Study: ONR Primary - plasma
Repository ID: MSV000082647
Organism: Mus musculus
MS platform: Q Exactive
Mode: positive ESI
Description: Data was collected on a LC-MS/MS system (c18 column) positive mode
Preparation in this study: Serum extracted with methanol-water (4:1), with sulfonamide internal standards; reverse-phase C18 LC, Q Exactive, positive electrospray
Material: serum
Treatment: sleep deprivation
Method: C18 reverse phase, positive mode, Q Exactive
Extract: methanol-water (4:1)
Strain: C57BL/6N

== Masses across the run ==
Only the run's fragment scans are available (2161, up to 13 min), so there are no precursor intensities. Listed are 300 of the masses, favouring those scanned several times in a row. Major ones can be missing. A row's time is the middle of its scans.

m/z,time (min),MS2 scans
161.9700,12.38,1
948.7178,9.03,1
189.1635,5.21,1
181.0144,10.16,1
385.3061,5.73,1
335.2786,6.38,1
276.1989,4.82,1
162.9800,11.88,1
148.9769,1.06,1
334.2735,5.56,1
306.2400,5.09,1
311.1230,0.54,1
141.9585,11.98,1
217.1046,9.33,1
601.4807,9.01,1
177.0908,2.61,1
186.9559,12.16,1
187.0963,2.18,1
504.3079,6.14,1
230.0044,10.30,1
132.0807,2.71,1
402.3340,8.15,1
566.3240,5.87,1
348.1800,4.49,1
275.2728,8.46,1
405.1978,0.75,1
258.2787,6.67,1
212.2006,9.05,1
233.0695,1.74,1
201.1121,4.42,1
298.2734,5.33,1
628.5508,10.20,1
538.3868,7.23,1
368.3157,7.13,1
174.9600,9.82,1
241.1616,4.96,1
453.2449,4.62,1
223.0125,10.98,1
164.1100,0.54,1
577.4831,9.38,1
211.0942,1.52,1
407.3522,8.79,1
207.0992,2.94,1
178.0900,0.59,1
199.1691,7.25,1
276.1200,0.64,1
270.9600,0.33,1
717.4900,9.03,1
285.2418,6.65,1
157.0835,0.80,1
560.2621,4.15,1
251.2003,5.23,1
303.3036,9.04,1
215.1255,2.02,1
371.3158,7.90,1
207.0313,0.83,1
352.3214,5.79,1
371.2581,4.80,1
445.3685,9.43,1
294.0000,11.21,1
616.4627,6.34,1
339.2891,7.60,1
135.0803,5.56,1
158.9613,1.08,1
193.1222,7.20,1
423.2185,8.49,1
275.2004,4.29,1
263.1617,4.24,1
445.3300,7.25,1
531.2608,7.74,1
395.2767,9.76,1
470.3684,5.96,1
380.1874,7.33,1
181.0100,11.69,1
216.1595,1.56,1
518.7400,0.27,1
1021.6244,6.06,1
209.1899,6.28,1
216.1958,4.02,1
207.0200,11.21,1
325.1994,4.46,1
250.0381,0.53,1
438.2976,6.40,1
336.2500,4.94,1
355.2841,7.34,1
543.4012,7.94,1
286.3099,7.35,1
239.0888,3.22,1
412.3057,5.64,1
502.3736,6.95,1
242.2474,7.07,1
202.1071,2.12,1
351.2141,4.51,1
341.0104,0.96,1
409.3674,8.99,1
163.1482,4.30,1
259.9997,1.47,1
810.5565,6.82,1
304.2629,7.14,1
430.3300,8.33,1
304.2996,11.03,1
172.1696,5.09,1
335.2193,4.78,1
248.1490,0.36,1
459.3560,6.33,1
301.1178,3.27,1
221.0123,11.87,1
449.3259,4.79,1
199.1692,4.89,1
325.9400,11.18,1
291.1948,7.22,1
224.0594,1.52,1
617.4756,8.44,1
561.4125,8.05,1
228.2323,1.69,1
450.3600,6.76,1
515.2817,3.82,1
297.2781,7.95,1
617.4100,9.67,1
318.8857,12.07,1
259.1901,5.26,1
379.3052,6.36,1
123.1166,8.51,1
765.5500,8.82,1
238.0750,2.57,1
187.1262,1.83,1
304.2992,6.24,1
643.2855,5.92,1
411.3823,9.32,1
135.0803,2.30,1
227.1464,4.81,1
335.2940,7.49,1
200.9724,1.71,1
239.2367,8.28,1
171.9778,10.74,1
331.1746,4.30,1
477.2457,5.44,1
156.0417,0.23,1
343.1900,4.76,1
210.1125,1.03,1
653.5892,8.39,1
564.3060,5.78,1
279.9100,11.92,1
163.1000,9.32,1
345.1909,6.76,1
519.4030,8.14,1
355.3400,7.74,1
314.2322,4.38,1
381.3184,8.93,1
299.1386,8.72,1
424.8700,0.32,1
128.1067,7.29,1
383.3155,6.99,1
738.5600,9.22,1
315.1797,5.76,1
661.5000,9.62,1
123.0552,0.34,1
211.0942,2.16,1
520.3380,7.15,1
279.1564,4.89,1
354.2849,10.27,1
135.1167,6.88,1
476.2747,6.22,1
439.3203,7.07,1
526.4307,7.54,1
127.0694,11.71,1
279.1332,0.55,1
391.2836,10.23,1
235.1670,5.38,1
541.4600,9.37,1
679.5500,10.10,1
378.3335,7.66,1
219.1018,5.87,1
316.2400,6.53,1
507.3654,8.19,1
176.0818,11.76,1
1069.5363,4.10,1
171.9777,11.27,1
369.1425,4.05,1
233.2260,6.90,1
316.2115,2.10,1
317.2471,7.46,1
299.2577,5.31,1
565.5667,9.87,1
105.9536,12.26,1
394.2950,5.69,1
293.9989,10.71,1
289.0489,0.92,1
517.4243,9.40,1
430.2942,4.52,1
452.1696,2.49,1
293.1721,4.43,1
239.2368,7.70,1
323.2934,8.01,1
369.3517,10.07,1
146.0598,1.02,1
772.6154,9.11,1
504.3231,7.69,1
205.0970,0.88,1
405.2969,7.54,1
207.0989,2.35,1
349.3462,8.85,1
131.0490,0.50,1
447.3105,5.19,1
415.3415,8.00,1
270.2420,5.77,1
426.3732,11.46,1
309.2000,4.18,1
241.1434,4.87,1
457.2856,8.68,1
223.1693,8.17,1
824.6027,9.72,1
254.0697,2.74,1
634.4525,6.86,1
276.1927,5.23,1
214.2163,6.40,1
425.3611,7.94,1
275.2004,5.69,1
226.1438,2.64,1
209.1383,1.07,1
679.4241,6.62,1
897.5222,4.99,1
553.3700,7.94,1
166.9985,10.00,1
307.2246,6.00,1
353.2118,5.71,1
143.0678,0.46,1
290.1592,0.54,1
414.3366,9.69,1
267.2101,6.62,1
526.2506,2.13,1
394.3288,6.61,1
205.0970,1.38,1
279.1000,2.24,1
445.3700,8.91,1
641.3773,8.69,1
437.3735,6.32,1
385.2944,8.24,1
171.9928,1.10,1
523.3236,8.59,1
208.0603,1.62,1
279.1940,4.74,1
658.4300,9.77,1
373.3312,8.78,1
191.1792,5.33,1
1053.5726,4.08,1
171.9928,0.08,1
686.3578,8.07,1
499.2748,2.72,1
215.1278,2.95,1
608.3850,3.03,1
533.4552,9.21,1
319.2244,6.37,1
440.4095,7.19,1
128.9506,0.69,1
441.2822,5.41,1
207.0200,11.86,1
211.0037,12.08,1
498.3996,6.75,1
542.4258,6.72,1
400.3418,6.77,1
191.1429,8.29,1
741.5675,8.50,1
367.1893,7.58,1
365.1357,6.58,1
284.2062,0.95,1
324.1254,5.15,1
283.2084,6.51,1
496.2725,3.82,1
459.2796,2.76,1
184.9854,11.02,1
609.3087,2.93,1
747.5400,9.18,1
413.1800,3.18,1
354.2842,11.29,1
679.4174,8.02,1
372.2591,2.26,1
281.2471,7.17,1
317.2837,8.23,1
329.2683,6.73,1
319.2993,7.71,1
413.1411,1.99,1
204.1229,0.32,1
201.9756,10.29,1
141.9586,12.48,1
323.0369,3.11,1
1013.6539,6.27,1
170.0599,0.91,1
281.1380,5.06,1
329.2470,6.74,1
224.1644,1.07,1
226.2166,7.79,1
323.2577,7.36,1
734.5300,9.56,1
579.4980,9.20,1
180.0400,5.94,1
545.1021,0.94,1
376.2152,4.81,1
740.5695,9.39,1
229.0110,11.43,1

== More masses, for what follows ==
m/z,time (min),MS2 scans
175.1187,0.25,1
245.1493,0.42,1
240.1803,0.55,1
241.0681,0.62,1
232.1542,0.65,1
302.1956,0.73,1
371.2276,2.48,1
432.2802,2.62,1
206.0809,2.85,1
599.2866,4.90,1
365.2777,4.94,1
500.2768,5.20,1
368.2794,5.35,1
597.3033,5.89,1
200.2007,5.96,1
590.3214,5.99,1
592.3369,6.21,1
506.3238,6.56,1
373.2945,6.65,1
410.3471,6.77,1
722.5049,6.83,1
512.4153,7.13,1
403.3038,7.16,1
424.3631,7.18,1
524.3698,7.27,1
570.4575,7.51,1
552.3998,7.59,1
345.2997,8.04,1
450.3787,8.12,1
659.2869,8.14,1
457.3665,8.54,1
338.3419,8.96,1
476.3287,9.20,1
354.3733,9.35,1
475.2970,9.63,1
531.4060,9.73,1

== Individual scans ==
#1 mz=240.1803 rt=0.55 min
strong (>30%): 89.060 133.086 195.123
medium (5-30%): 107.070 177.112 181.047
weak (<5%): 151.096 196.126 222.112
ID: [M+NH4]+ of C10H22O5, probably 3,6,9,12-Tetraoxatetradecan-1-ol, CCOCCOCCOCCOCCO. Likely class: Organooxygen compounds.
Candidates for C10H22O5 [M+NH4]+, with the chance of each: 3,6,9,12-Tetraoxatetradecan-1-ol, CCOCCOCCOCCOCCO (0.73) | something else (0.27)
Fragment ions: m/z 89.060 C4H9O2+ | m/z 107.070 C4H11O3+ (piece *OCCOCCO) | m/z 151.096 C6H15O4+ (piece *OCCOCCOCCO) | m/z 177.112 C8H17O4+ | m/z 195.123 C8H19O5+ (loss of C2H7N)

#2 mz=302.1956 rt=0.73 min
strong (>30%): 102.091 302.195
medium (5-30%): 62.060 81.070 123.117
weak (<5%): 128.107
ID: Tentatively CC1(C)CC(OC(=O)CCC(=O)O)CC(C)(C)N1CCO (C15H27NO5, [M+H]+).
Candidates for C15H27NO5 [M+H]+, with the chance of each: CC1(C)CC(OC(=O)CCC(=O)O)CC(C)(C)N1CCO (0.66) | CC1(C)CC(O)CC(C)(C)N1CCOC(=O)CCC(=O)O (0.05) | CCON1C(C)(C)CC(OC(=O)CCC(=O)O)CC1(C)C (0.04) | CC(O)N1C(C)(C)CC(OC(=O)CCC(=O)O)CC1(C)C (0.03) | something else (0.22)
Fragment ions: m/z 62.060 C2H8NO+ | m/z 81.070 C6H9+ | m/z 102.091 C5H12NO+ | m/z 123.117 C9H15+ | m/z 302.195 C15H28NO5+ (precursor)

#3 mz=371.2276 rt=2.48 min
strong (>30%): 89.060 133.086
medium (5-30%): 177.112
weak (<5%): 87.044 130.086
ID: Best structure, with high confidence: Octaethylene glycol, OCCOCCOCCOCCOCCOCCOCCOCCO (C16H34O9, [M+H]+).
Candidates for C16H34O9 [M+H]+, with the chance of each: Octaethylene glycol, OCCOCCOCCOCCOCCOCCOCCOCCO (0.92) | something else (0.08)
Fragment ions: m/z 87.044 C4H7O2+ | m/z 89.060 C4H9O2+ (piece *CCOCCO) | m/z 133.086 C6H13O3+ (piece *CCOCCOCCO) | m/z 177.112 C8H17O4+ (piece *CCOCCOCCOCCO)

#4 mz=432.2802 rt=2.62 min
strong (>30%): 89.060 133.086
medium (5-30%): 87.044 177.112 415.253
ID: [M+NH4]+ of C18H38O10, probably Nonaethylene glycol, OCCOCCOCCOCCOCCOCCOCCOCCOCCO.
Candidates for C18H38O10 [M+NH4]+, with the chance of each: Nonaethylene glycol, OCCOCCOCCOCCOCCOCCOCCOCCOCCO (0.88) | something else (0.12)
Fragment ions: m/z 87.044 C4H7O2+ | m/z 89.060 C4H9O2+ (piece *CCOCCO) | m/z 133.086 C6H13O3+ (piece *CCOCCOCCO) | m/z 177.112 C8H17O4+ (piece *CCOCCOCCOCCO) | m/z 415.253 C18H39O10+ (loss of NH3)

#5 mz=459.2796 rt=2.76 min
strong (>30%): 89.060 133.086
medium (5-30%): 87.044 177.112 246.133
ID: Best structure, with high confidence: decaethylene glycol, OCCOCCOCCOCCOCCOCCOCCOCCOCCOCCO (C20H42O11, [M+H]+). Likely class: Organooxygen compounds.
Candidates for C20H42O11 [M+H]+, with the chance of each: decaethylene glycol, OCCOCCOCCOCCOCCOCCOCCOCCOCCOCCO (0.91) | something else (0.09)
Fragment ions: m/z 87.044 C4H7O2+ | m/z 89.060 C4H9O2+ (piece *CCOCCO) | m/z 133.086 C6H13O3+ (piece *CCOCCOCCO) | m/z 177.112 C8H17O4+ (piece *CCOCCOCCOCCO)

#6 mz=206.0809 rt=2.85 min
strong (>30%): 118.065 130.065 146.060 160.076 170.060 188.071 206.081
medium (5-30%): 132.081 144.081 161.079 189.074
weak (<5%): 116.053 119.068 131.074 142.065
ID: Neutral formula C11H11NO3 ([M+H]+); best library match Indolelactic acid, SMILES C(O)(Cc1c[nH]c2ccccc12)C(=O)O. (Indoles and derivatives).
Fragment ions: m/z 118.065 C8H8N+ (piece *c1c[nH]c2ccccc12) | m/z 130.065 C9H8N+ indolylmethyl (quinolinium) | m/z 132.081 C9H10N+ (piece *Cc1c[nH]c2ccccc12) | m/z 142.065 C10H8N+ (loss of CH2O2 + H2O) | m/z 144.081 C10H10N+ (loss of CH2O3) | m/z 146.060 C9H8NO+ (loss of C2H4O2) | m/z 160.076 C10H10NO+ (loss of CH2O2) | m/z 170.060 C11H8NO+ (loss of 2 H2O) | m/z 188.071 C11H10NO2+ (loss of H2O) | m/z 206.081 C11H12NO3+ (precursor)

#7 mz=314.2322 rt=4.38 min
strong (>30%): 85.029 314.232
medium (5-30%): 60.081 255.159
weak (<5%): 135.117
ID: Lipid CAR 10:1 (C17H32NO4, [M]+), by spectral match. Class: acylcarnitine.
Fragment ions: m/z 60.081 C3H10N+ | m/z 85.029 C4H5O2+ | m/z 135.117 C10H15+ | m/z 255.159 C14H23O4+ (loss of C3H9N) | m/z 314.232 C17H32NO4+ (precursor)

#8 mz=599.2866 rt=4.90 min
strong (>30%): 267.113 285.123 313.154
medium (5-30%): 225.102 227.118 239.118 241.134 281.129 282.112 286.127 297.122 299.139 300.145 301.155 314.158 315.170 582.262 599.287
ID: Tentatively C=CC1=C(C)C(=Cc2[nH]c(Cc3[nH]c(C=C4NC(=O)C(C)=C4C=C)c(C)c3CCC(=O)O)c(CCC(=O)OC)c2C)NC1=O or a related isomer (C34H38N4O6, [M+H]+). Likely class: Tetrapyrroles and derivatives.
Candidates for C34H38N4O6 [M+H]+, with the chance of each: C=CC1=C(C)C(=Cc2[nH]c(Cc3[nH]c(C=C4NC(=O)C(C)=C4C=C)c(C)c3CCC(=O)O)c(CCC(=O)OC)c2C)NC1=O (0.13) | C=CC1=C(C)C(=O)NC1=Cc1[nH]c(Cc2[nH]c(C=C3NC(=O)C(C)=C3C=C)c(C)c2CCC(=O)OC)c(CCC(=O)O)c1C (0.04) | something else (0.83)
Fragment ions: m/z 225.102 C14H13N2O+ | m/z 227.118 C14H15N2O+ | m/z 239.118 C15H15N2O+ | m/z 241.134 C15H17N2O+ | m/z 267.113 C16H15N2O2+ | m/z 281.129 C17H17N2O2+ | m/z 282.112 C17H16NO3+ | m/z 285.123 C16H17N2O3+ | m/z 299.139 C17H19N2O3+ | m/z 301.155 C17H21N2O3+ | m/z 313.154 C18H21N2O3+ | m/z 315.170 C18H23N2O3+ | m/z 582.262 C34H36N3O6+ (loss of NH3) | m/z 599.287 C34H39N4O6+ (precursor)

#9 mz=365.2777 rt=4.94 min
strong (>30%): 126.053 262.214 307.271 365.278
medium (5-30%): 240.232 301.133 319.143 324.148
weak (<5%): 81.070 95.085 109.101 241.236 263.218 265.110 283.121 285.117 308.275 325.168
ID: Lauramidopropyl betaine, CCCCCCCCCCCC(=O)NCCC[N+](C)(C)CC(=O)[O-] or a close isomer (C19H38N2O3, [M+Na]+). Likely class: Carboxylic acids and derivatives.
Fragment ions: m/z 81.070 C6H9+ | m/z 126.053 C4H9NNaO2+ | m/z 240.232 C15H30NO+ | m/z 262.214 C15H29NNaO+ | m/z 307.271 C17H36N2NaO+ (loss of C2H2O2) | m/z 365.278 C19H38N2NaO3+ (precursor)

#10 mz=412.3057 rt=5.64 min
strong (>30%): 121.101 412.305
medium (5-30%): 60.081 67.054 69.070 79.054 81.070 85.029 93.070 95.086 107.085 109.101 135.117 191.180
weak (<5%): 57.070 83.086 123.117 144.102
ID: CAR 16:2;O, C23H41NO5, [M+H]+; acylcarnitine by its class-specific fragments.
Fragment ions: m/z 57.070 C4H9+ | m/z 60.081 C3H10N+ | m/z 67.054 C5H7+ | m/z 69.070 C5H9+ | m/z 79.054 C6H7+ | m/z 81.070 C6H9+ | m/z 83.086 C6H11+ | m/z 85.029 C4H5O2+ | m/z 93.070 C7H9+ | m/z 95.086 C7H11+ | m/z 107.085 C8H11+ | m/z 109.101 C8H13+ | m/z 121.101 C9H13+ | m/z 123.117 C9H15+ | m/z 135.117 C10H15+ | m/z 144.102 C7H14NO2+ | m/z 191.180 C14H23+ | m/z 412.305 C23H42NO5+ (precursor)

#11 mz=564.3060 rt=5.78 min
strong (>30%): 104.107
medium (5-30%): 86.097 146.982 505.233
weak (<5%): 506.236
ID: A weak lead: LPC 20:5, C28H48NO7P, [M+Na]+.
Fragment ions: m/z 86.097 C5H12N+ | m/z 104.107 C5H14NO+ | m/z 146.982 C2H5NaO4P+ | m/z 505.233 C25H39NaO7P+ (loss of C3H9N)

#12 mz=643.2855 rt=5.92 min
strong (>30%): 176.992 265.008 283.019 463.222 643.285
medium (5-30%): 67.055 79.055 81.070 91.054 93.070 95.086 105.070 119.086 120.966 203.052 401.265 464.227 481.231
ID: A weak lead: LPI 20:4, C29H49O12P, [M+Na]+.
Fragment ions: m/z 67.055 C5H7+ | m/z 79.055 C6H7+ | m/z 81.070 C6H9+ | m/z 91.054 C7H7+ | m/z 93.070 C7H9+ | m/z 95.086 C7H11+ | m/z 105.070 C8H9+ | m/z 119.086 C9H11+ | m/z 176.992 C3H7NaO5P+ | m/z 203.052 C6H12NaO6+ | m/z 265.008 C6H11NaO8P+ | m/z 283.019 C6H13NaO9P+ | m/z 463.222 C23H37NaO6P+ | m/z 481.231 C23H39NaO7P+ | m/z 643.285 C29H49NaO12P+ (precursor)

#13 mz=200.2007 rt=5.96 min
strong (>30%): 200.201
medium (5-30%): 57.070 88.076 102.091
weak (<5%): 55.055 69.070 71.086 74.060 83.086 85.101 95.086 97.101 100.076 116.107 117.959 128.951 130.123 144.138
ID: Likely Dodecanamide, CCCCCCCCCCCC(N)=O or a close isomer (C12H25NO, [M+H]+).
Fragment ions: m/z 55.055 C4H7+ | m/z 57.070 C4H9+ | m/z 69.070 C5H9+ | m/z 71.086 C5H11+ | m/z 74.060 C3H8NO+ | m/z 83.086 C6H11+ | m/z 85.101 C6H13+ | m/z 88.076 C4H10NO+ | m/z 97.101 C7H13+ | m/z 100.076 C5H10NO+ | m/z 102.091 C5H12NO+ (loss of C7H14) | m/z 116.107 C6H14NO+ (loss of C6H12) | m/z 130.123 C7H16NO+ (loss of C5H10) | m/z 200.201 C12H26NO+ (precursor)

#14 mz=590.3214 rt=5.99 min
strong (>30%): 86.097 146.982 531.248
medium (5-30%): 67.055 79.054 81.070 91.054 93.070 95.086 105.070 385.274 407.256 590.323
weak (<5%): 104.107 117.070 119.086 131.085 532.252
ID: A weak lead: LPC 22:6, C30H50NO7P, [M+Na]+.
Fragment ions: m/z 67.055 C5H7+ | m/z 79.054 C6H7+ | m/z 81.070 C6H9+ | m/z 86.097 C5H12N+ | m/z 91.054 C7H7+ | m/z 93.070 C7H9+ | m/z 95.086 C7H11+ | m/z 104.107 C5H14NO+ | m/z 105.070 C8H9+ | m/z 119.086 C9H11+ | m/z 146.982 C2H5NaO4P+ | m/z 385.274 C25H37O3+ | m/z 531.248 C27H41NaO7P+ (loss of C3H9N) | m/z 590.323 C30H50NNaO7P+ (precursor)

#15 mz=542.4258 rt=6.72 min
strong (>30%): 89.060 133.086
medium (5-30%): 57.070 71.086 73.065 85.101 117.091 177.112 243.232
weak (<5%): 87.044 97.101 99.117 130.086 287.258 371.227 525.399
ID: Tentatively CCCCCCCCCCCOCCOCCOCCOCCOCCOCCOCCOCCO or a related isomer (C27H56O9, [M+NH4]+). Likely class: Organooxygen compounds.
Fragment ions: m/z 57.070 C4H9+ | m/z 71.086 C5H11+ | m/z 73.065 C4H9O+ | m/z 85.101 C6H13+ | m/z 87.044 C4H7O2+ | m/z 89.060 C4H9O2+ | m/z 117.091 C6H13O2+ | m/z 133.086 C6H13O3+ | m/z 177.112 C8H17O4+ | m/z 243.232 C15H31O2+

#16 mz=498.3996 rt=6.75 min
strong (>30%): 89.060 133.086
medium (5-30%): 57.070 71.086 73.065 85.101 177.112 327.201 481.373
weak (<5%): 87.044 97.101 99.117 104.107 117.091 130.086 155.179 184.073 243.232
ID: Tentatively CCCCCCCCCCCOCCOCCOCCOCCOCCOCCOCCO or a related isomer (C25H52O8, [M+NH4]+). Likely class: Organooxygen compounds.
Fragment ions: m/z 57.070 C4H9+ | m/z 71.086 C5H11+ | m/z 73.065 C4H9O+ | m/z 85.101 C6H13+ | m/z 89.060 C4H9O2+ | m/z 99.117 C7H15+ | m/z 117.091 C6H13O2+ | m/z 133.086 C6H13O3+ | m/z 177.112 C8H17O4+ | m/z 243.232 C15H31O2+ | m/z 327.201 C14H31O8+ | m/z 481.373 C25H53O8+ (loss of NH3)

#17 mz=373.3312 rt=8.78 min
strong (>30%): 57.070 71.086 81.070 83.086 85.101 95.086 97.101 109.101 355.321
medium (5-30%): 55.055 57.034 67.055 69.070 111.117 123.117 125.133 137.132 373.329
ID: Likely the lipid MG 19:0 (C22H44O4, [M+H]+).
Fragment ions: m/z 55.055 C4H7+ | m/z 57.034 C3H5O+ | m/z 57.070 C4H9+ | m/z 67.055 C5H7+ | m/z 69.070 C5H9+ | m/z 71.086 C5H11+ | m/z 81.070 C6H9+ | m/z 83.086 C6H11+ | m/z 85.101 C6H13+ | m/z 95.086 C7H11+ | m/z 97.101 C7H13+ | m/z 109.101 C8H13+ | m/z 111.117 C8H15+ | m/z 123.117 C9H15+ | m/z 125.133 C9H17+ | m/z 137.132 C10H17+ | m/z 355.321 C22H43O3+ (loss of H2O) | m/z 373.329 C22H45O4+ (precursor)

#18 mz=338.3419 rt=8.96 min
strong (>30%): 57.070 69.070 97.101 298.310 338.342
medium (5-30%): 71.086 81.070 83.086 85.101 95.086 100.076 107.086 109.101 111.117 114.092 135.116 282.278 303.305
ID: Likely the lipid FA 22:1 amide (C22H43NO, [M+H]+).
Fragment ions: m/z 57.070 C4H9+ | m/z 69.070 C5H9+ | m/z 71.086 C5H11+ | m/z 81.070 C6H9+ | m/z 83.086 C6H11+ | m/z 85.101 C6H13+ | m/z 95.086 C7H11+ | m/z 97.101 C7H13+ | m/z 100.076 C5H10NO+ | m/z 107.086 C8H11+ | m/z 109.101 C8H13+ | m/z 111.117 C8H15+ | m/z 114.092 C6H12NO+ | m/z 135.116 C10H15+ | m/z 298.310 C19H40NO+ (loss of C3H4) | m/z 303.305 C22H39+ (loss of H2O + NH3) | m/z 338.342 C22H44NO+ (precursor)

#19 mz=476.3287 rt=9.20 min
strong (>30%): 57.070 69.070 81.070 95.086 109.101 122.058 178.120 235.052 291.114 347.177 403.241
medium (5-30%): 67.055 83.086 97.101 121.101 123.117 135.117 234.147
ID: Tentatively bis(2,4-ditert-butylphenyl) hydrogen phosphite, CC(C)(C)c1ccc(OP(O)Oc2ccc(C(C)(C)C)cc2C(C)(C)C)c(C(C)(C)C)c1 (C28H43O3P, [M+NH4]+). Likely class: Benzene and substituted derivatives. This scan alone may not settle the call.
Candidates for C28H43O3P [M+NH4]+, with the chance of each: bis(2,4-ditert-butylphenyl) hydrogen phosphite, CC(C)(C)c1ccc(OP(O)Oc2ccc(C(C)(C)C)cc2C(C)(C)C)c(C(C)(C)C)c1 (0.53) | something else (0.47)
Fragment ions: m/z 57.070 C4H9+ | m/z 67.055 C5H7+ | m/z 69.070 C5H9+ | m/z 81.070 C6H9+ | m/z 83.086 C6H11+ | m/z 95.086 C7H11+ | m/z 97.101 C7H13+ | m/z 109.101 C8H13+ | m/z 121.101 C9H13+ | m/z 123.117 C9H15+ | m/z 135.117 C10H15+ | m/z 235.052 C12H12O3P+ | m/z 291.114 C16H20O3P+ | m/z 347.177 C20H28O3P+

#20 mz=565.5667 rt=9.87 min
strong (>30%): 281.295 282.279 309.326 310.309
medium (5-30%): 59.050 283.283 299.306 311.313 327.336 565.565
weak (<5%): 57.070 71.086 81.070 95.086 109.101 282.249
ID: Likely N-[2-(hexadecanoylamino)ethyl]octadecanamide, CCCCCCCCCCCCCCCCCC(=O)NCCNC(=O)CCCCCCCCCCCCCCC or a close isomer (C36H72N2O2, [M+H]+). Likely class: Fatty Acyls.
Fragment ions: m/z 57.070 C4H9+ | m/z 59.050 C3H7O+ | m/z 95.086 C7H11+ | m/z 281.295 C18H37N2+ | m/z 282.279 C18H36NO+ | m/z 299.306 C18H39N2O+ | m/z 309.326 C20H41N2+ | m/z 310.309 C20H40NO+ | m/z 327.336 C20H43N2O+ | m/z 565.565 C36H73N2O2+ (precursor)

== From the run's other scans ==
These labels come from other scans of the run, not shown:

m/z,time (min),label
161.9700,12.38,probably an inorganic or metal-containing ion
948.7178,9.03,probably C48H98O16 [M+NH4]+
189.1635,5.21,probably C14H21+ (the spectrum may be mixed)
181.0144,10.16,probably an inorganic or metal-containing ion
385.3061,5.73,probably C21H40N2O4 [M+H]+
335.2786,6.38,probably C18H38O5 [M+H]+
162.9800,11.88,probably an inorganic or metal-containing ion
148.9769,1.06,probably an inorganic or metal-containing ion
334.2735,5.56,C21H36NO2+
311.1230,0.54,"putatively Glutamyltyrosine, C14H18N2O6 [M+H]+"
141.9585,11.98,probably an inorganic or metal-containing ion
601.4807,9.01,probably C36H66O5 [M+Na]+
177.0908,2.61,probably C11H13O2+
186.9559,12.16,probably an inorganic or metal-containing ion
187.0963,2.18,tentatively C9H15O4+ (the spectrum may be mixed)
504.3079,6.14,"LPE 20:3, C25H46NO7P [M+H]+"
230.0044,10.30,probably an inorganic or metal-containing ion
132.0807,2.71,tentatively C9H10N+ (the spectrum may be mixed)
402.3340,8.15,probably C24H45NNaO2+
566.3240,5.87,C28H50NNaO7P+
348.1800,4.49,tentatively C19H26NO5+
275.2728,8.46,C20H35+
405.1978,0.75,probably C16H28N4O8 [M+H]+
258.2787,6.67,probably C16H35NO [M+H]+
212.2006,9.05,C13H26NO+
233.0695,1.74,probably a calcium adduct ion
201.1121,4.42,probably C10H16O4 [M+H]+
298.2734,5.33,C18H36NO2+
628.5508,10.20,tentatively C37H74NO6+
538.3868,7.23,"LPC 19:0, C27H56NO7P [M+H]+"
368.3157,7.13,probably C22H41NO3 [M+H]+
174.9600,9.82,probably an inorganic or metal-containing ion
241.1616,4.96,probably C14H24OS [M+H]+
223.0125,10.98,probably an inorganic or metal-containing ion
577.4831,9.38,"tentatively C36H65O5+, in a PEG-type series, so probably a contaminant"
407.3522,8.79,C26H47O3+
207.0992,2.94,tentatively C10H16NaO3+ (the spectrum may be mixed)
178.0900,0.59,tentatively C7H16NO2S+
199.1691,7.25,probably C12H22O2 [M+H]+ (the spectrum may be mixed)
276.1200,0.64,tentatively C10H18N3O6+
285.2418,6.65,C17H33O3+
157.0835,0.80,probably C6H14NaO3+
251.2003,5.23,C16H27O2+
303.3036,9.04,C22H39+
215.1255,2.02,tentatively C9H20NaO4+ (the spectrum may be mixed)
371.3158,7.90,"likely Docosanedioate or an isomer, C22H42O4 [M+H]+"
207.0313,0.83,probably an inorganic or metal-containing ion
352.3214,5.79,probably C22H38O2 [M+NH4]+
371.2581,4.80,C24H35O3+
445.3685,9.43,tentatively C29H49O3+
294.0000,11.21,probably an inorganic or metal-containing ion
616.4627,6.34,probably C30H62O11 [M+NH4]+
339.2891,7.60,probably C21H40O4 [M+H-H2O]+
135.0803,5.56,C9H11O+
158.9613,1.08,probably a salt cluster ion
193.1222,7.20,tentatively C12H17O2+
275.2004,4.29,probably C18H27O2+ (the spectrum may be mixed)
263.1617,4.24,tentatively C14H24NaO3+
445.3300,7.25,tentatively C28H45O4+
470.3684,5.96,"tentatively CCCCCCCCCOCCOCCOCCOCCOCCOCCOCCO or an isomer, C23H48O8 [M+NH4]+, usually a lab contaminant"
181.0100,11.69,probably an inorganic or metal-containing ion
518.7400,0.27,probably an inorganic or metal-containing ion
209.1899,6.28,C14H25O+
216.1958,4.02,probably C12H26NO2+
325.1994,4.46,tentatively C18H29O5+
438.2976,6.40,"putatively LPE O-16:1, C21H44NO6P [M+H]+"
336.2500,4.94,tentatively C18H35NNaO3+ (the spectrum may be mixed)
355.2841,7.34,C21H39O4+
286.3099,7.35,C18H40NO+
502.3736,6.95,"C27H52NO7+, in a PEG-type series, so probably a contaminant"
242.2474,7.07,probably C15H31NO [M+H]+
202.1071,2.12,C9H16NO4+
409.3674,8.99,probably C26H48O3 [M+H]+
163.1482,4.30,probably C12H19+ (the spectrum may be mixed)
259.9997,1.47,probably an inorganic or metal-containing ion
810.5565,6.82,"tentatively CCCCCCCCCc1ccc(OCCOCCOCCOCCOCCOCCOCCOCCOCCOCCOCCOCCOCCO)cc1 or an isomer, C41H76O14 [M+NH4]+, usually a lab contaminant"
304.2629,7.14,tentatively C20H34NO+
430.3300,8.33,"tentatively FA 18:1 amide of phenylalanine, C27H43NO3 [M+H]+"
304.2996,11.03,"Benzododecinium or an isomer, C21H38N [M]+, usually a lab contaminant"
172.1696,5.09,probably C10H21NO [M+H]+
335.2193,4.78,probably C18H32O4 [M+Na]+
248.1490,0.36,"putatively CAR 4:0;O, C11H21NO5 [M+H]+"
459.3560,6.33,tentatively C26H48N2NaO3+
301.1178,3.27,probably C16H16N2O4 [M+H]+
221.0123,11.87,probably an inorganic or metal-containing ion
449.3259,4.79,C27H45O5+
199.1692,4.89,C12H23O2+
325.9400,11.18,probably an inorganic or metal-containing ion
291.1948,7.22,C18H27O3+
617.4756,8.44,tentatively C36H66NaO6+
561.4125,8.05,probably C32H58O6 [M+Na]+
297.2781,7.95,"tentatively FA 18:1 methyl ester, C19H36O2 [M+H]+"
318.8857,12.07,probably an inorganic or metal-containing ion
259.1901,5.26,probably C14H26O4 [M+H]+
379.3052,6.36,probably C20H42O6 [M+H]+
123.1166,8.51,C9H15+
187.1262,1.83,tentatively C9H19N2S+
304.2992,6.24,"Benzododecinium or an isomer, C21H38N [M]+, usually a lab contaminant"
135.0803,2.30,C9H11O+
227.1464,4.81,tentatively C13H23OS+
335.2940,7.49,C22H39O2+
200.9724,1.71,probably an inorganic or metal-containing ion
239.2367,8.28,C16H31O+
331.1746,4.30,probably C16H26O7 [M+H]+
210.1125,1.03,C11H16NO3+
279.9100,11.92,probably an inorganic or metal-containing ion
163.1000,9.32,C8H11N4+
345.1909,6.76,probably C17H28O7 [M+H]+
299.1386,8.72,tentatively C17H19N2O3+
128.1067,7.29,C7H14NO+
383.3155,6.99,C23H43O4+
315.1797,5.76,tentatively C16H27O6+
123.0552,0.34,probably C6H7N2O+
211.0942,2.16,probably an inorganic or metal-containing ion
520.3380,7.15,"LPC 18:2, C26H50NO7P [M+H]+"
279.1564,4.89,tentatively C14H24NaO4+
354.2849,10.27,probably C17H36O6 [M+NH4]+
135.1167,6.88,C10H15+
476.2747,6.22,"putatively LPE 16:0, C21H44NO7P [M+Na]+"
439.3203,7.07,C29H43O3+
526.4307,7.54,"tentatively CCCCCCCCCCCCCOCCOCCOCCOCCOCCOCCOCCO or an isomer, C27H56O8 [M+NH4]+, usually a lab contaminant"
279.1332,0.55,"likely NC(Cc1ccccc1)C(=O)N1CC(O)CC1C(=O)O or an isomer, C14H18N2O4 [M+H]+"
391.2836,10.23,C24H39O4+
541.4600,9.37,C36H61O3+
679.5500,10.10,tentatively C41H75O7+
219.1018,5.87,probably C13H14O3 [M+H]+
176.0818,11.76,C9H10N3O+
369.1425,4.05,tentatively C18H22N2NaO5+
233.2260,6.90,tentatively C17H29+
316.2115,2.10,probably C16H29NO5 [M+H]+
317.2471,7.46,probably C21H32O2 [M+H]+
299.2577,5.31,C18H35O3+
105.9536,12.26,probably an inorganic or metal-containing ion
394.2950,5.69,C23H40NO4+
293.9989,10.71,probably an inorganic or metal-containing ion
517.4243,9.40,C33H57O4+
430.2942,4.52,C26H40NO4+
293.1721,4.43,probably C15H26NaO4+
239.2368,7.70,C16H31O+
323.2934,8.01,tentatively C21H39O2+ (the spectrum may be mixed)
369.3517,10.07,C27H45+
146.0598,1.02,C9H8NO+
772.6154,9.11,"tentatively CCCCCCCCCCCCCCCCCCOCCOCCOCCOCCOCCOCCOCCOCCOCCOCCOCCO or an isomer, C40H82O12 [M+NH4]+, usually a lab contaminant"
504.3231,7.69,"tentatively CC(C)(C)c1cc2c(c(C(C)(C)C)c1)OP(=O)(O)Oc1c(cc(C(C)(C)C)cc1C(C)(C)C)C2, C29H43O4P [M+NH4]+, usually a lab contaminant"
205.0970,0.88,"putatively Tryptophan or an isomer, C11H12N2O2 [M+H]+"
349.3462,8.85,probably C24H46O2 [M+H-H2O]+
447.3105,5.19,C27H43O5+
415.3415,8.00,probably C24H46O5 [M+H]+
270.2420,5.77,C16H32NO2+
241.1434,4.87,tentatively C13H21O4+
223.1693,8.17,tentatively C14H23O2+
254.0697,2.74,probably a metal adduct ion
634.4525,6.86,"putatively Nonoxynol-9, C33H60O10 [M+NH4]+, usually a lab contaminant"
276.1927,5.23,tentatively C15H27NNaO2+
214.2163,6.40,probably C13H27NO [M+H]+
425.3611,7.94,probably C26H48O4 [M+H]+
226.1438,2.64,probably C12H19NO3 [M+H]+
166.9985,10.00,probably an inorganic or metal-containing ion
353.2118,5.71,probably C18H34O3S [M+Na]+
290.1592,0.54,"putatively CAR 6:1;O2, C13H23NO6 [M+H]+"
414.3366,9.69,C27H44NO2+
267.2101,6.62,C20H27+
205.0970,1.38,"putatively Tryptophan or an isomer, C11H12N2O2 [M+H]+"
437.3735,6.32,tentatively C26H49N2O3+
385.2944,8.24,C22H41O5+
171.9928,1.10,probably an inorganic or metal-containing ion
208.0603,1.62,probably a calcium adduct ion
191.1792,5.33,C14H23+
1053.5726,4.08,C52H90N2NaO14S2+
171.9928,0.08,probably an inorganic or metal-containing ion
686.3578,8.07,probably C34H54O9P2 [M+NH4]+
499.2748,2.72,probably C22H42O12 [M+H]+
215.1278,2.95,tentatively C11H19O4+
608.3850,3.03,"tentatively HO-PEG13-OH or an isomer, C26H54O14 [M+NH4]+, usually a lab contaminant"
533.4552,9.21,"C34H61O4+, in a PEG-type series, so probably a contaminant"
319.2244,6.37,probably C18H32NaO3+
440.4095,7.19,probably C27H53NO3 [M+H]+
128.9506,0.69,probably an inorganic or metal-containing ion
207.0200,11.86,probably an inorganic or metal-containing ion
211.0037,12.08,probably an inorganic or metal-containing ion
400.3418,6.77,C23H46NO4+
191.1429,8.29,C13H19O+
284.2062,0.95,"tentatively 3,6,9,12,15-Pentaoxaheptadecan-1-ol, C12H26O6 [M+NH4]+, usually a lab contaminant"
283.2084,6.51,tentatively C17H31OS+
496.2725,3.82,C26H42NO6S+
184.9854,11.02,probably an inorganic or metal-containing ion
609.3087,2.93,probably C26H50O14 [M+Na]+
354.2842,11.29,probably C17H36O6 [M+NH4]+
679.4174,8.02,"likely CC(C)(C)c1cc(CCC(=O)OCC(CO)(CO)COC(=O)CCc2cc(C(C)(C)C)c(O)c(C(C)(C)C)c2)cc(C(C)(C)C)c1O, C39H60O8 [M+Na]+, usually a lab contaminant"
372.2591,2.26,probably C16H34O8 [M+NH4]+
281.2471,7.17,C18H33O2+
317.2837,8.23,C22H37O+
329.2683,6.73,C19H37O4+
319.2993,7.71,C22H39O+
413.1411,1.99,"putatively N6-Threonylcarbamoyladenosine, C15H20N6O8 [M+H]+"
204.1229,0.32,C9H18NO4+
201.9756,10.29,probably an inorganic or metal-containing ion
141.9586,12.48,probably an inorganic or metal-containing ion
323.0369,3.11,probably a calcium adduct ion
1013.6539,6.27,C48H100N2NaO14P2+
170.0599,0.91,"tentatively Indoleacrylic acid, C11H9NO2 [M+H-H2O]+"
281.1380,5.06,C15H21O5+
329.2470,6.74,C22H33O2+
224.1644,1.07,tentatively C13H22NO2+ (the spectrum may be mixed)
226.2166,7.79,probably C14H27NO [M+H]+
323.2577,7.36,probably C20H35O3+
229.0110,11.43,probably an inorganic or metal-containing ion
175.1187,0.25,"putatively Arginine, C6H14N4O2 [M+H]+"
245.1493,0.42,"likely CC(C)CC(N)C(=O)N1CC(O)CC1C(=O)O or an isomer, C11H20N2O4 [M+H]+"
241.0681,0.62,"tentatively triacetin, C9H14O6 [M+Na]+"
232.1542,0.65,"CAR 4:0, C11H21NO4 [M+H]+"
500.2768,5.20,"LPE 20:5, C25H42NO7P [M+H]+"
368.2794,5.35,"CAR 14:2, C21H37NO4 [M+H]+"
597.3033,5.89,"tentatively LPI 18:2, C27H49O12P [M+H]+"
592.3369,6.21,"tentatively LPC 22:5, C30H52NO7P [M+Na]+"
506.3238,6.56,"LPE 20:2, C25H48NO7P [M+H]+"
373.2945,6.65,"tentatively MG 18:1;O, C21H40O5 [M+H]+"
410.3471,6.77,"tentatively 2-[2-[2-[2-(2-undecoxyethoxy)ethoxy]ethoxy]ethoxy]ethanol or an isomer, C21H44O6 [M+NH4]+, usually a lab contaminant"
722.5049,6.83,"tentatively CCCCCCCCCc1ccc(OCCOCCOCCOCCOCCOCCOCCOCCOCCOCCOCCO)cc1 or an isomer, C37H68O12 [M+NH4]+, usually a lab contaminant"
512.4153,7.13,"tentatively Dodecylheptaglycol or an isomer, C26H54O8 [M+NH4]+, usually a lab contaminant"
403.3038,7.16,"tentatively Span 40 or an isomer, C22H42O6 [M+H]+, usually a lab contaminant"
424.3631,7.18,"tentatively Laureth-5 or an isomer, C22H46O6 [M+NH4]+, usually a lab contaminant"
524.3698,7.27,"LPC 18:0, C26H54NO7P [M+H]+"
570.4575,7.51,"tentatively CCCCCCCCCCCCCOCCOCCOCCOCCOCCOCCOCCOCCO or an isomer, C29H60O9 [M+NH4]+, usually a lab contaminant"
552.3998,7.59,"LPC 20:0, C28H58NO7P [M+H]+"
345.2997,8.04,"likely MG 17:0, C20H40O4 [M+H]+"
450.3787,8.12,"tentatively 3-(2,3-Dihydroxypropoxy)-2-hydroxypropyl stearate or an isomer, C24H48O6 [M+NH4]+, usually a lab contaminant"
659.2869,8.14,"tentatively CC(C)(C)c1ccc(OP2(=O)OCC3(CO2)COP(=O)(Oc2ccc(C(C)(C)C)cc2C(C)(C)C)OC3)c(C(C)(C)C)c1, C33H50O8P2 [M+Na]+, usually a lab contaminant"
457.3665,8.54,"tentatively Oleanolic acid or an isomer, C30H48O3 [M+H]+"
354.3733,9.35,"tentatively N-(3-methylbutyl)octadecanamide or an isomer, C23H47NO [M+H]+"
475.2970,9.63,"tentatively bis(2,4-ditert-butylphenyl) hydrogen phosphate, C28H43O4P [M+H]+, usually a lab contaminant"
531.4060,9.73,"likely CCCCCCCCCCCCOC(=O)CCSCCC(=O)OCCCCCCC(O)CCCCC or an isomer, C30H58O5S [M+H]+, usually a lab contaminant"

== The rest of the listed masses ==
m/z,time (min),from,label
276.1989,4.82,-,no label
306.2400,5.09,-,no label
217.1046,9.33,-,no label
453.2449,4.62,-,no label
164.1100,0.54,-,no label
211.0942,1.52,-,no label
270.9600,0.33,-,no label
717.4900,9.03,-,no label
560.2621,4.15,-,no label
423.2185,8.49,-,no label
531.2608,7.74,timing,"probably [M+2Na-H]+ of the molecule that gives 504.3231 (C29H43O4P), usually a lab contaminant"
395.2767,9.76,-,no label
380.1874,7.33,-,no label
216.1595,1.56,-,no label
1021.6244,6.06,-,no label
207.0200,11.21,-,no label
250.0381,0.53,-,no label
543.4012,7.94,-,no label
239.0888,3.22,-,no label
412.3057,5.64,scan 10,"CAR 16:2;O, C23H41NO5 [M+H]+"
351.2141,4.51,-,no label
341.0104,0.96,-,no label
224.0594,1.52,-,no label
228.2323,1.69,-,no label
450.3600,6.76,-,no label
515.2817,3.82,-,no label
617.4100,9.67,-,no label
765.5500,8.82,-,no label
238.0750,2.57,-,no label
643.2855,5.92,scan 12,"tentatively LPI 20:4, C29H49O12P [M+Na]+"
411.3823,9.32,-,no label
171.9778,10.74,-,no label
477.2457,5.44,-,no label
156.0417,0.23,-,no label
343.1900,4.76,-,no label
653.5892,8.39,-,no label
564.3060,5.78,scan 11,"tentatively LPC 20:5, C28H48NO7P [M+Na]+"
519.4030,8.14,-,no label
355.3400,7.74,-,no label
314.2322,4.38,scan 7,"putatively CAR 10:1, C17H32NO4 [M]+"
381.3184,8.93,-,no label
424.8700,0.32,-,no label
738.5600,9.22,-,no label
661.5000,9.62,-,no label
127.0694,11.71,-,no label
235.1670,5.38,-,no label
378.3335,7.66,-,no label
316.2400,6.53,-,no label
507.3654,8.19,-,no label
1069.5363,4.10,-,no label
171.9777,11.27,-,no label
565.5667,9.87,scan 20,"likely N-[2-(hexadecanoylamino)ethyl]octadecanamide or an isomer, C36H72N2O2 [M+H]+, usually a lab contaminant"
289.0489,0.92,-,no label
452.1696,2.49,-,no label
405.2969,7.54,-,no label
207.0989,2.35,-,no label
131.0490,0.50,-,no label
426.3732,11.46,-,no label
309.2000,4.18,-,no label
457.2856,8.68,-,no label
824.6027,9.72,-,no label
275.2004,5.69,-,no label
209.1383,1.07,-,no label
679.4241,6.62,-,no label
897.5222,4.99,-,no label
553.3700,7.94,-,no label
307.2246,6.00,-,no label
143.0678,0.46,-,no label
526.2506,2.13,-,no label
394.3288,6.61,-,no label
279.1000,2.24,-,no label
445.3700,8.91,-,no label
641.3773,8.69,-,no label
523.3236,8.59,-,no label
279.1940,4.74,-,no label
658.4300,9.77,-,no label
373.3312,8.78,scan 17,"likely MG 19:0, C22H44O4 [M+H]+"
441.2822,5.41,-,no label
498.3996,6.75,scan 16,"tentatively CCCCCCCCCCCOCCOCCOCCOCCOCCOCCOCCO or an isomer, C25H52O8 [M+NH4]+, usually a lab contaminant"
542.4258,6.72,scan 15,"tentatively CCCCCCCCCCCOCCOCCOCCOCCOCCOCCOCCOCCO or an isomer, C27H56O9 [M+NH4]+, usually a lab contaminant"
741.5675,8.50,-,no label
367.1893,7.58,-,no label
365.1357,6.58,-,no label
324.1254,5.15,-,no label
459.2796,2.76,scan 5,"decaethylene glycol, C20H42O11 [M+H]+, usually a lab contaminant"
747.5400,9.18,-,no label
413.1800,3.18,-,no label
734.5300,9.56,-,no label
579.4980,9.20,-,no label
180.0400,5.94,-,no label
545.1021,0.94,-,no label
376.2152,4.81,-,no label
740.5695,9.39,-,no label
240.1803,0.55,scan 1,"likely 3,6,9,12-Tetraoxatetradecan-1-ol, C10H22O5 [M+NH4]+, usually a lab contaminant"
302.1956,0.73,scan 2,"tentatively CC1(C)CC(OC(=O)CCC(=O)O)CC(C)(C)N1CCO, C15H27NO5 [M+H]+, usually a lab contaminant"
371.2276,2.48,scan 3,"Octaethylene glycol, C16H34O9 [M+H]+, usually a lab contaminant"
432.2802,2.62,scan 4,"likely Nonaethylene glycol, C18H38O10 [M+NH4]+, usually a lab contaminant"
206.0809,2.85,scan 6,"putatively Indolelactic acid, C11H11NO3 [M+H]+"
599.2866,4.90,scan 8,"tentatively C=CC1=C(C)C(=Cc2[nH]c(Cc3[nH]c(C=C4NC(=O)C(C)=C4C=C)c(C)c3CCC(=O)O)c(CCC(=O)OC)c2C)NC1=O or an isomer, C34H38N4O6 [M+H]+"
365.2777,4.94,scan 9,"Lauramidopropyl betaine or an isomer, C19H38N2O3 [M+Na]+, usually a lab contaminant"
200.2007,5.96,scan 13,"likely Dodecanamide or an isomer, C12H25NO [M+H]+, usually a lab contaminant"
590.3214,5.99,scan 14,"tentatively LPC 22:6, C30H50NO7P [M+Na]+"
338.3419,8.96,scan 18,"likely FA 22:1 amide, C22H43NO [M+H]+, usually a lab contaminant"
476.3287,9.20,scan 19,"tentatively bis(2,4-ditert-butylphenyl) hydrogen phosphite, C28H43O3P [M+NH4]+, usually a lab contaminant"

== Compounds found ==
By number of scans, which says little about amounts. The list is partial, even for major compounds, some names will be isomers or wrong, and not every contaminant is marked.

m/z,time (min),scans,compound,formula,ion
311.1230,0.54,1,putatively Glutamyltyrosine,C14H18N2O6,[M+H]+
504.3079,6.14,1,LPE 20:3,C25H46NO7P,[M+H]+
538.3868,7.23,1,LPC 19:0,C27H56NO7P,[M+H]+
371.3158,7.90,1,likely Docosanedioate or an isomer,C22H42O4,[M+H]+
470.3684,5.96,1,"tentatively CCCCCCCCCOCCOCCOCCOCCOCCOCCOCCO or an isomer, usually a lab contaminant",C23H48O8,[M+NH4]+
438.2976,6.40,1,putatively LPE O-16:1,C21H44NO6P,[M+H]+
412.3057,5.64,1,CAR 16:2;O,C23H41NO5,[M+H]+
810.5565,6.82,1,"tentatively CCCCCCCCCc1ccc(OCCOCCOCCOCCOCCOCCOCCOCCOCCOCCOCCOCCOCCO)cc1 or an isomer, usually a lab contaminant",C41H76O14,[M+NH4]+
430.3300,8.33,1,tentatively FA 18:1 amide of phenylalanine,C27H43NO3,[M+H]+
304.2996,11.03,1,"Benzododecinium or an isomer, usually a lab contaminant",C21H38N,[M]+
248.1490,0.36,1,putatively CAR 4:0;O,C11H21NO5,[M+H]+
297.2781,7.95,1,tentatively FA 18:1 methyl ester,C19H36O2,[M+H]+
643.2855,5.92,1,tentatively LPI 20:4,C29H49O12P,[M+Na]+
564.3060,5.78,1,tentatively LPC 20:5,C28H48NO7P,[M+Na]+
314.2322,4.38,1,putatively CAR 10:1,C17H32NO4,[M]+
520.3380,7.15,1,LPC 18:2,C26H50NO7P,[M+H]+
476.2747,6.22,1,putatively LPE 16:0,C21H44NO7P,[M+Na]+
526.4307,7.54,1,"tentatively CCCCCCCCCCCCCOCCOCCOCCOCCOCCOCCOCCO or an isomer, usually a lab contaminant",C27H56O8,[M+NH4]+
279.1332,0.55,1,likely NC(Cc1ccccc1)C(=O)N1CC(O)CC1C(=O)O or an isomer,C14H18N2O4,[M+H]+
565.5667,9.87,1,"likely N-[2-(hexadecanoylamino)ethyl]octadecanamide or an isomer, usually a lab contaminant",C36H72N2O2,[M+H]+
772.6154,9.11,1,"tentatively CCCCCCCCCCCCCCCCCCOCCOCCOCCOCCOCCOCCOCCOCCOCCOCCOCCO or an isomer, usually a lab contaminant",C40H82O12,[M+NH4]+
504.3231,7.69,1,"tentatively CC(C)(C)c1cc2c(c(C(C)(C)C)c1)OP(=O)(O)Oc1c(cc(C(C)(C)C)cc1C(C)(C)C)C2, usually a lab contaminant",C29H43O4P,[M+NH4]+
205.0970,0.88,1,putatively Tryptophan or an isomer,C11H12N2O2,[M+H]+
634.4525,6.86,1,"putatively Nonoxynol-9, usually a lab contaminant",C33H60O10,[M+NH4]+
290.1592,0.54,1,putatively CAR 6:1;O2,C13H23NO6,[M+H]+
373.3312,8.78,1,likely MG 19:0,C22H44O4,[M+H]+
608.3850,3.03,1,"tentatively HO-PEG13-OH or an isomer, usually a lab contaminant",C26H54O14,[M+NH4]+
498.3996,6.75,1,"tentatively CCCCCCCCCCCOCCOCCOCCOCCOCCOCCOCCO or an isomer, usually a lab contaminant",C25H52O8,[M+NH4]+
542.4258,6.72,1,"tentatively CCCCCCCCCCCOCCOCCOCCOCCOCCOCCOCCOCCO or an isomer, usually a lab contaminant",C27H56O9,[M+NH4]+
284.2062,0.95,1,"tentatively 3,6,9,12,15-Pentaoxaheptadecan-1-ol, usually a lab contaminant",C12H26O6,[M+NH4]+
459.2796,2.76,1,"decaethylene glycol, usually a lab contaminant",C20H42O11,[M+H]+
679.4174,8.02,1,"likely CC(C)(C)c1cc(CCC(=O)OCC(CO)(CO)COC(=O)CCc2cc(C(C)(C)C)c(O)c(C(C)(C)C)c2)cc(C(C)(C)C)c1O, usually a lab contaminant",C39H60O8,[M+Na]+
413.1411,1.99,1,putatively N6-Threonylcarbamoyladenosine,C15H20N6O8,[M+H]+
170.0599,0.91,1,tentatively Indoleacrylic acid,C11H9NO2,[M+H-H2O]+
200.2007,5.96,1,"likely Dodecanamide or an isomer, usually a lab contaminant",C12H25NO,[M+H]+
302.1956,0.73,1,"tentatively CC1(C)CC(OC(=O)CCC(=O)O)CC(C)(C)N1CCO, usually a lab contaminant",C15H27NO5,[M+H]+
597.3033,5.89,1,tentatively LPI 18:2,C27H49O12P,[M+H]+
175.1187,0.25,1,putatively Arginine,C6H14N4O2,[M+H]+
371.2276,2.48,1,"Octaethylene glycol, usually a lab contaminant",C16H34O9,[M+H]+
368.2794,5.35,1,CAR 14:2,C21H37NO4,[M+H]+
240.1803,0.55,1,"likely 3,6,9,12-Tetraoxatetradecan-1-ol, usually a lab contaminant",C10H22O5,[M+NH4]+
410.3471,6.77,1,"tentatively 2-[2-[2-[2-(2-undecoxyethoxy)ethoxy]ethoxy]ethoxy]ethanol or an isomer, usually a lab contaminant",C21H44O6,[M+NH4]+
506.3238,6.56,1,LPE 20:2,C25H48NO7P,[M+H]+
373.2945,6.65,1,tentatively MG 18:1;O,C21H40O5,[M+H]+
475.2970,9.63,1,"tentatively bis(2,4-ditert-butylphenyl) hydrogen phosphate, usually a lab contaminant",C28H43O4P,[M+H]+
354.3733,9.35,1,tentatively N-(3-methylbutyl)octadecanamide or an isomer,C23H47NO,[M+H]+
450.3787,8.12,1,"tentatively 3-(2,3-Dihydroxypropoxy)-2-hydroxypropyl stearate or an isomer, usually a lab contaminant",C24H48O6,[M+NH4]+
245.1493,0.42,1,likely CC(C)CC(N)C(=O)N1CC(O)CC1C(=O)O or an isomer,C11H20N2O4,[M+H]+
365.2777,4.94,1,"Lauramidopropyl betaine or an isomer, usually a lab contaminant",C19H38N2O3,[M+Na]+
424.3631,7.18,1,"tentatively Laureth-5 or an isomer, usually a lab contaminant",C22H46O6,[M+NH4]+
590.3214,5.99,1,tentatively LPC 22:6,C30H50NO7P,[M+Na]+
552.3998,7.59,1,LPC 20:0,C28H58NO7P,[M+H]+
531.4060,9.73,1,"likely CCCCCCCCCCCCOC(=O)CCSCCC(=O)OCCCCCCC(O)CCCCC or an isomer, usually a lab contaminant",C30H58O5S,[M+H]+
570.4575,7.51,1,"tentatively CCCCCCCCCCCCCOCCOCCOCCOCCOCCOCCOCCOCCO or an isomer, usually a lab contaminant",C29H60O9,[M+NH4]+
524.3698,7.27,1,LPC 18:0,C26H54NO7P,[M+H]+
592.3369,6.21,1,tentatively LPC 22:5,C30H52NO7P,[M+Na]+
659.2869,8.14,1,"tentatively CC(C)(C)c1ccc(OP2(=O)OCC3(CO2)COP(=O)(Oc2ccc(C(C)(C)C)cc2C(C)(C)C)OC3)c(C(C)(C)C)c1, usually a lab contaminant",C33H50O8P2,[M+Na]+
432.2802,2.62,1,"likely Nonaethylene glycol, usually a lab contaminant",C18H38O10,[M+NH4]+
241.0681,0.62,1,tentatively triacetin,C9H14O6,[M+Na]+
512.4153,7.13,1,"tentatively Dodecylheptaglycol or an isomer, usually a lab contaminant",C26H54O8,[M+NH4]+
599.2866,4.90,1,tentatively C=CC1=C(C)C(=Cc2[nH]c(Cc3[nH]c(C=C4NC(=O)C(C)=C4C=C)c(C)c3CCC(=O)O)c(CCC(=O)OC)c2C)NC1=O or an isomer,C34H38N4O6,[M+H]+
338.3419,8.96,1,"likely FA 22:1 amide, usually a lab contaminant",C22H43NO,[M+H]+
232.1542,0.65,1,CAR 4:0,C11H21NO4,[M+H]+
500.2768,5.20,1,LPE 20:5,C25H42NO7P,[M+H]+
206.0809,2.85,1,putatively Indolelactic acid,C11H11NO3,[M+H]+
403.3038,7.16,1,"tentatively Span 40 or an isomer, usually a lab contaminant",C22H42O6,[M+H]+
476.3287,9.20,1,"tentatively bis(2,4-ditert-butylphenyl) hydrogen phosphite, usually a lab contaminant",C28H43O3P,[M+NH4]+
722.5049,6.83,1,"tentatively CCCCCCCCCc1ccc(OCCOCCOCCOCCOCCOCCOCCOCCOCCOCCOCCO)cc1 or an isomer, usually a lab contaminant",C37H68O12,[M+NH4]+
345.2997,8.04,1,likely MG 17:0,C20H40O4,[M+H]+
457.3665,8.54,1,tentatively Oleanolic acid or an isomer,C30H48O3,[M+H]+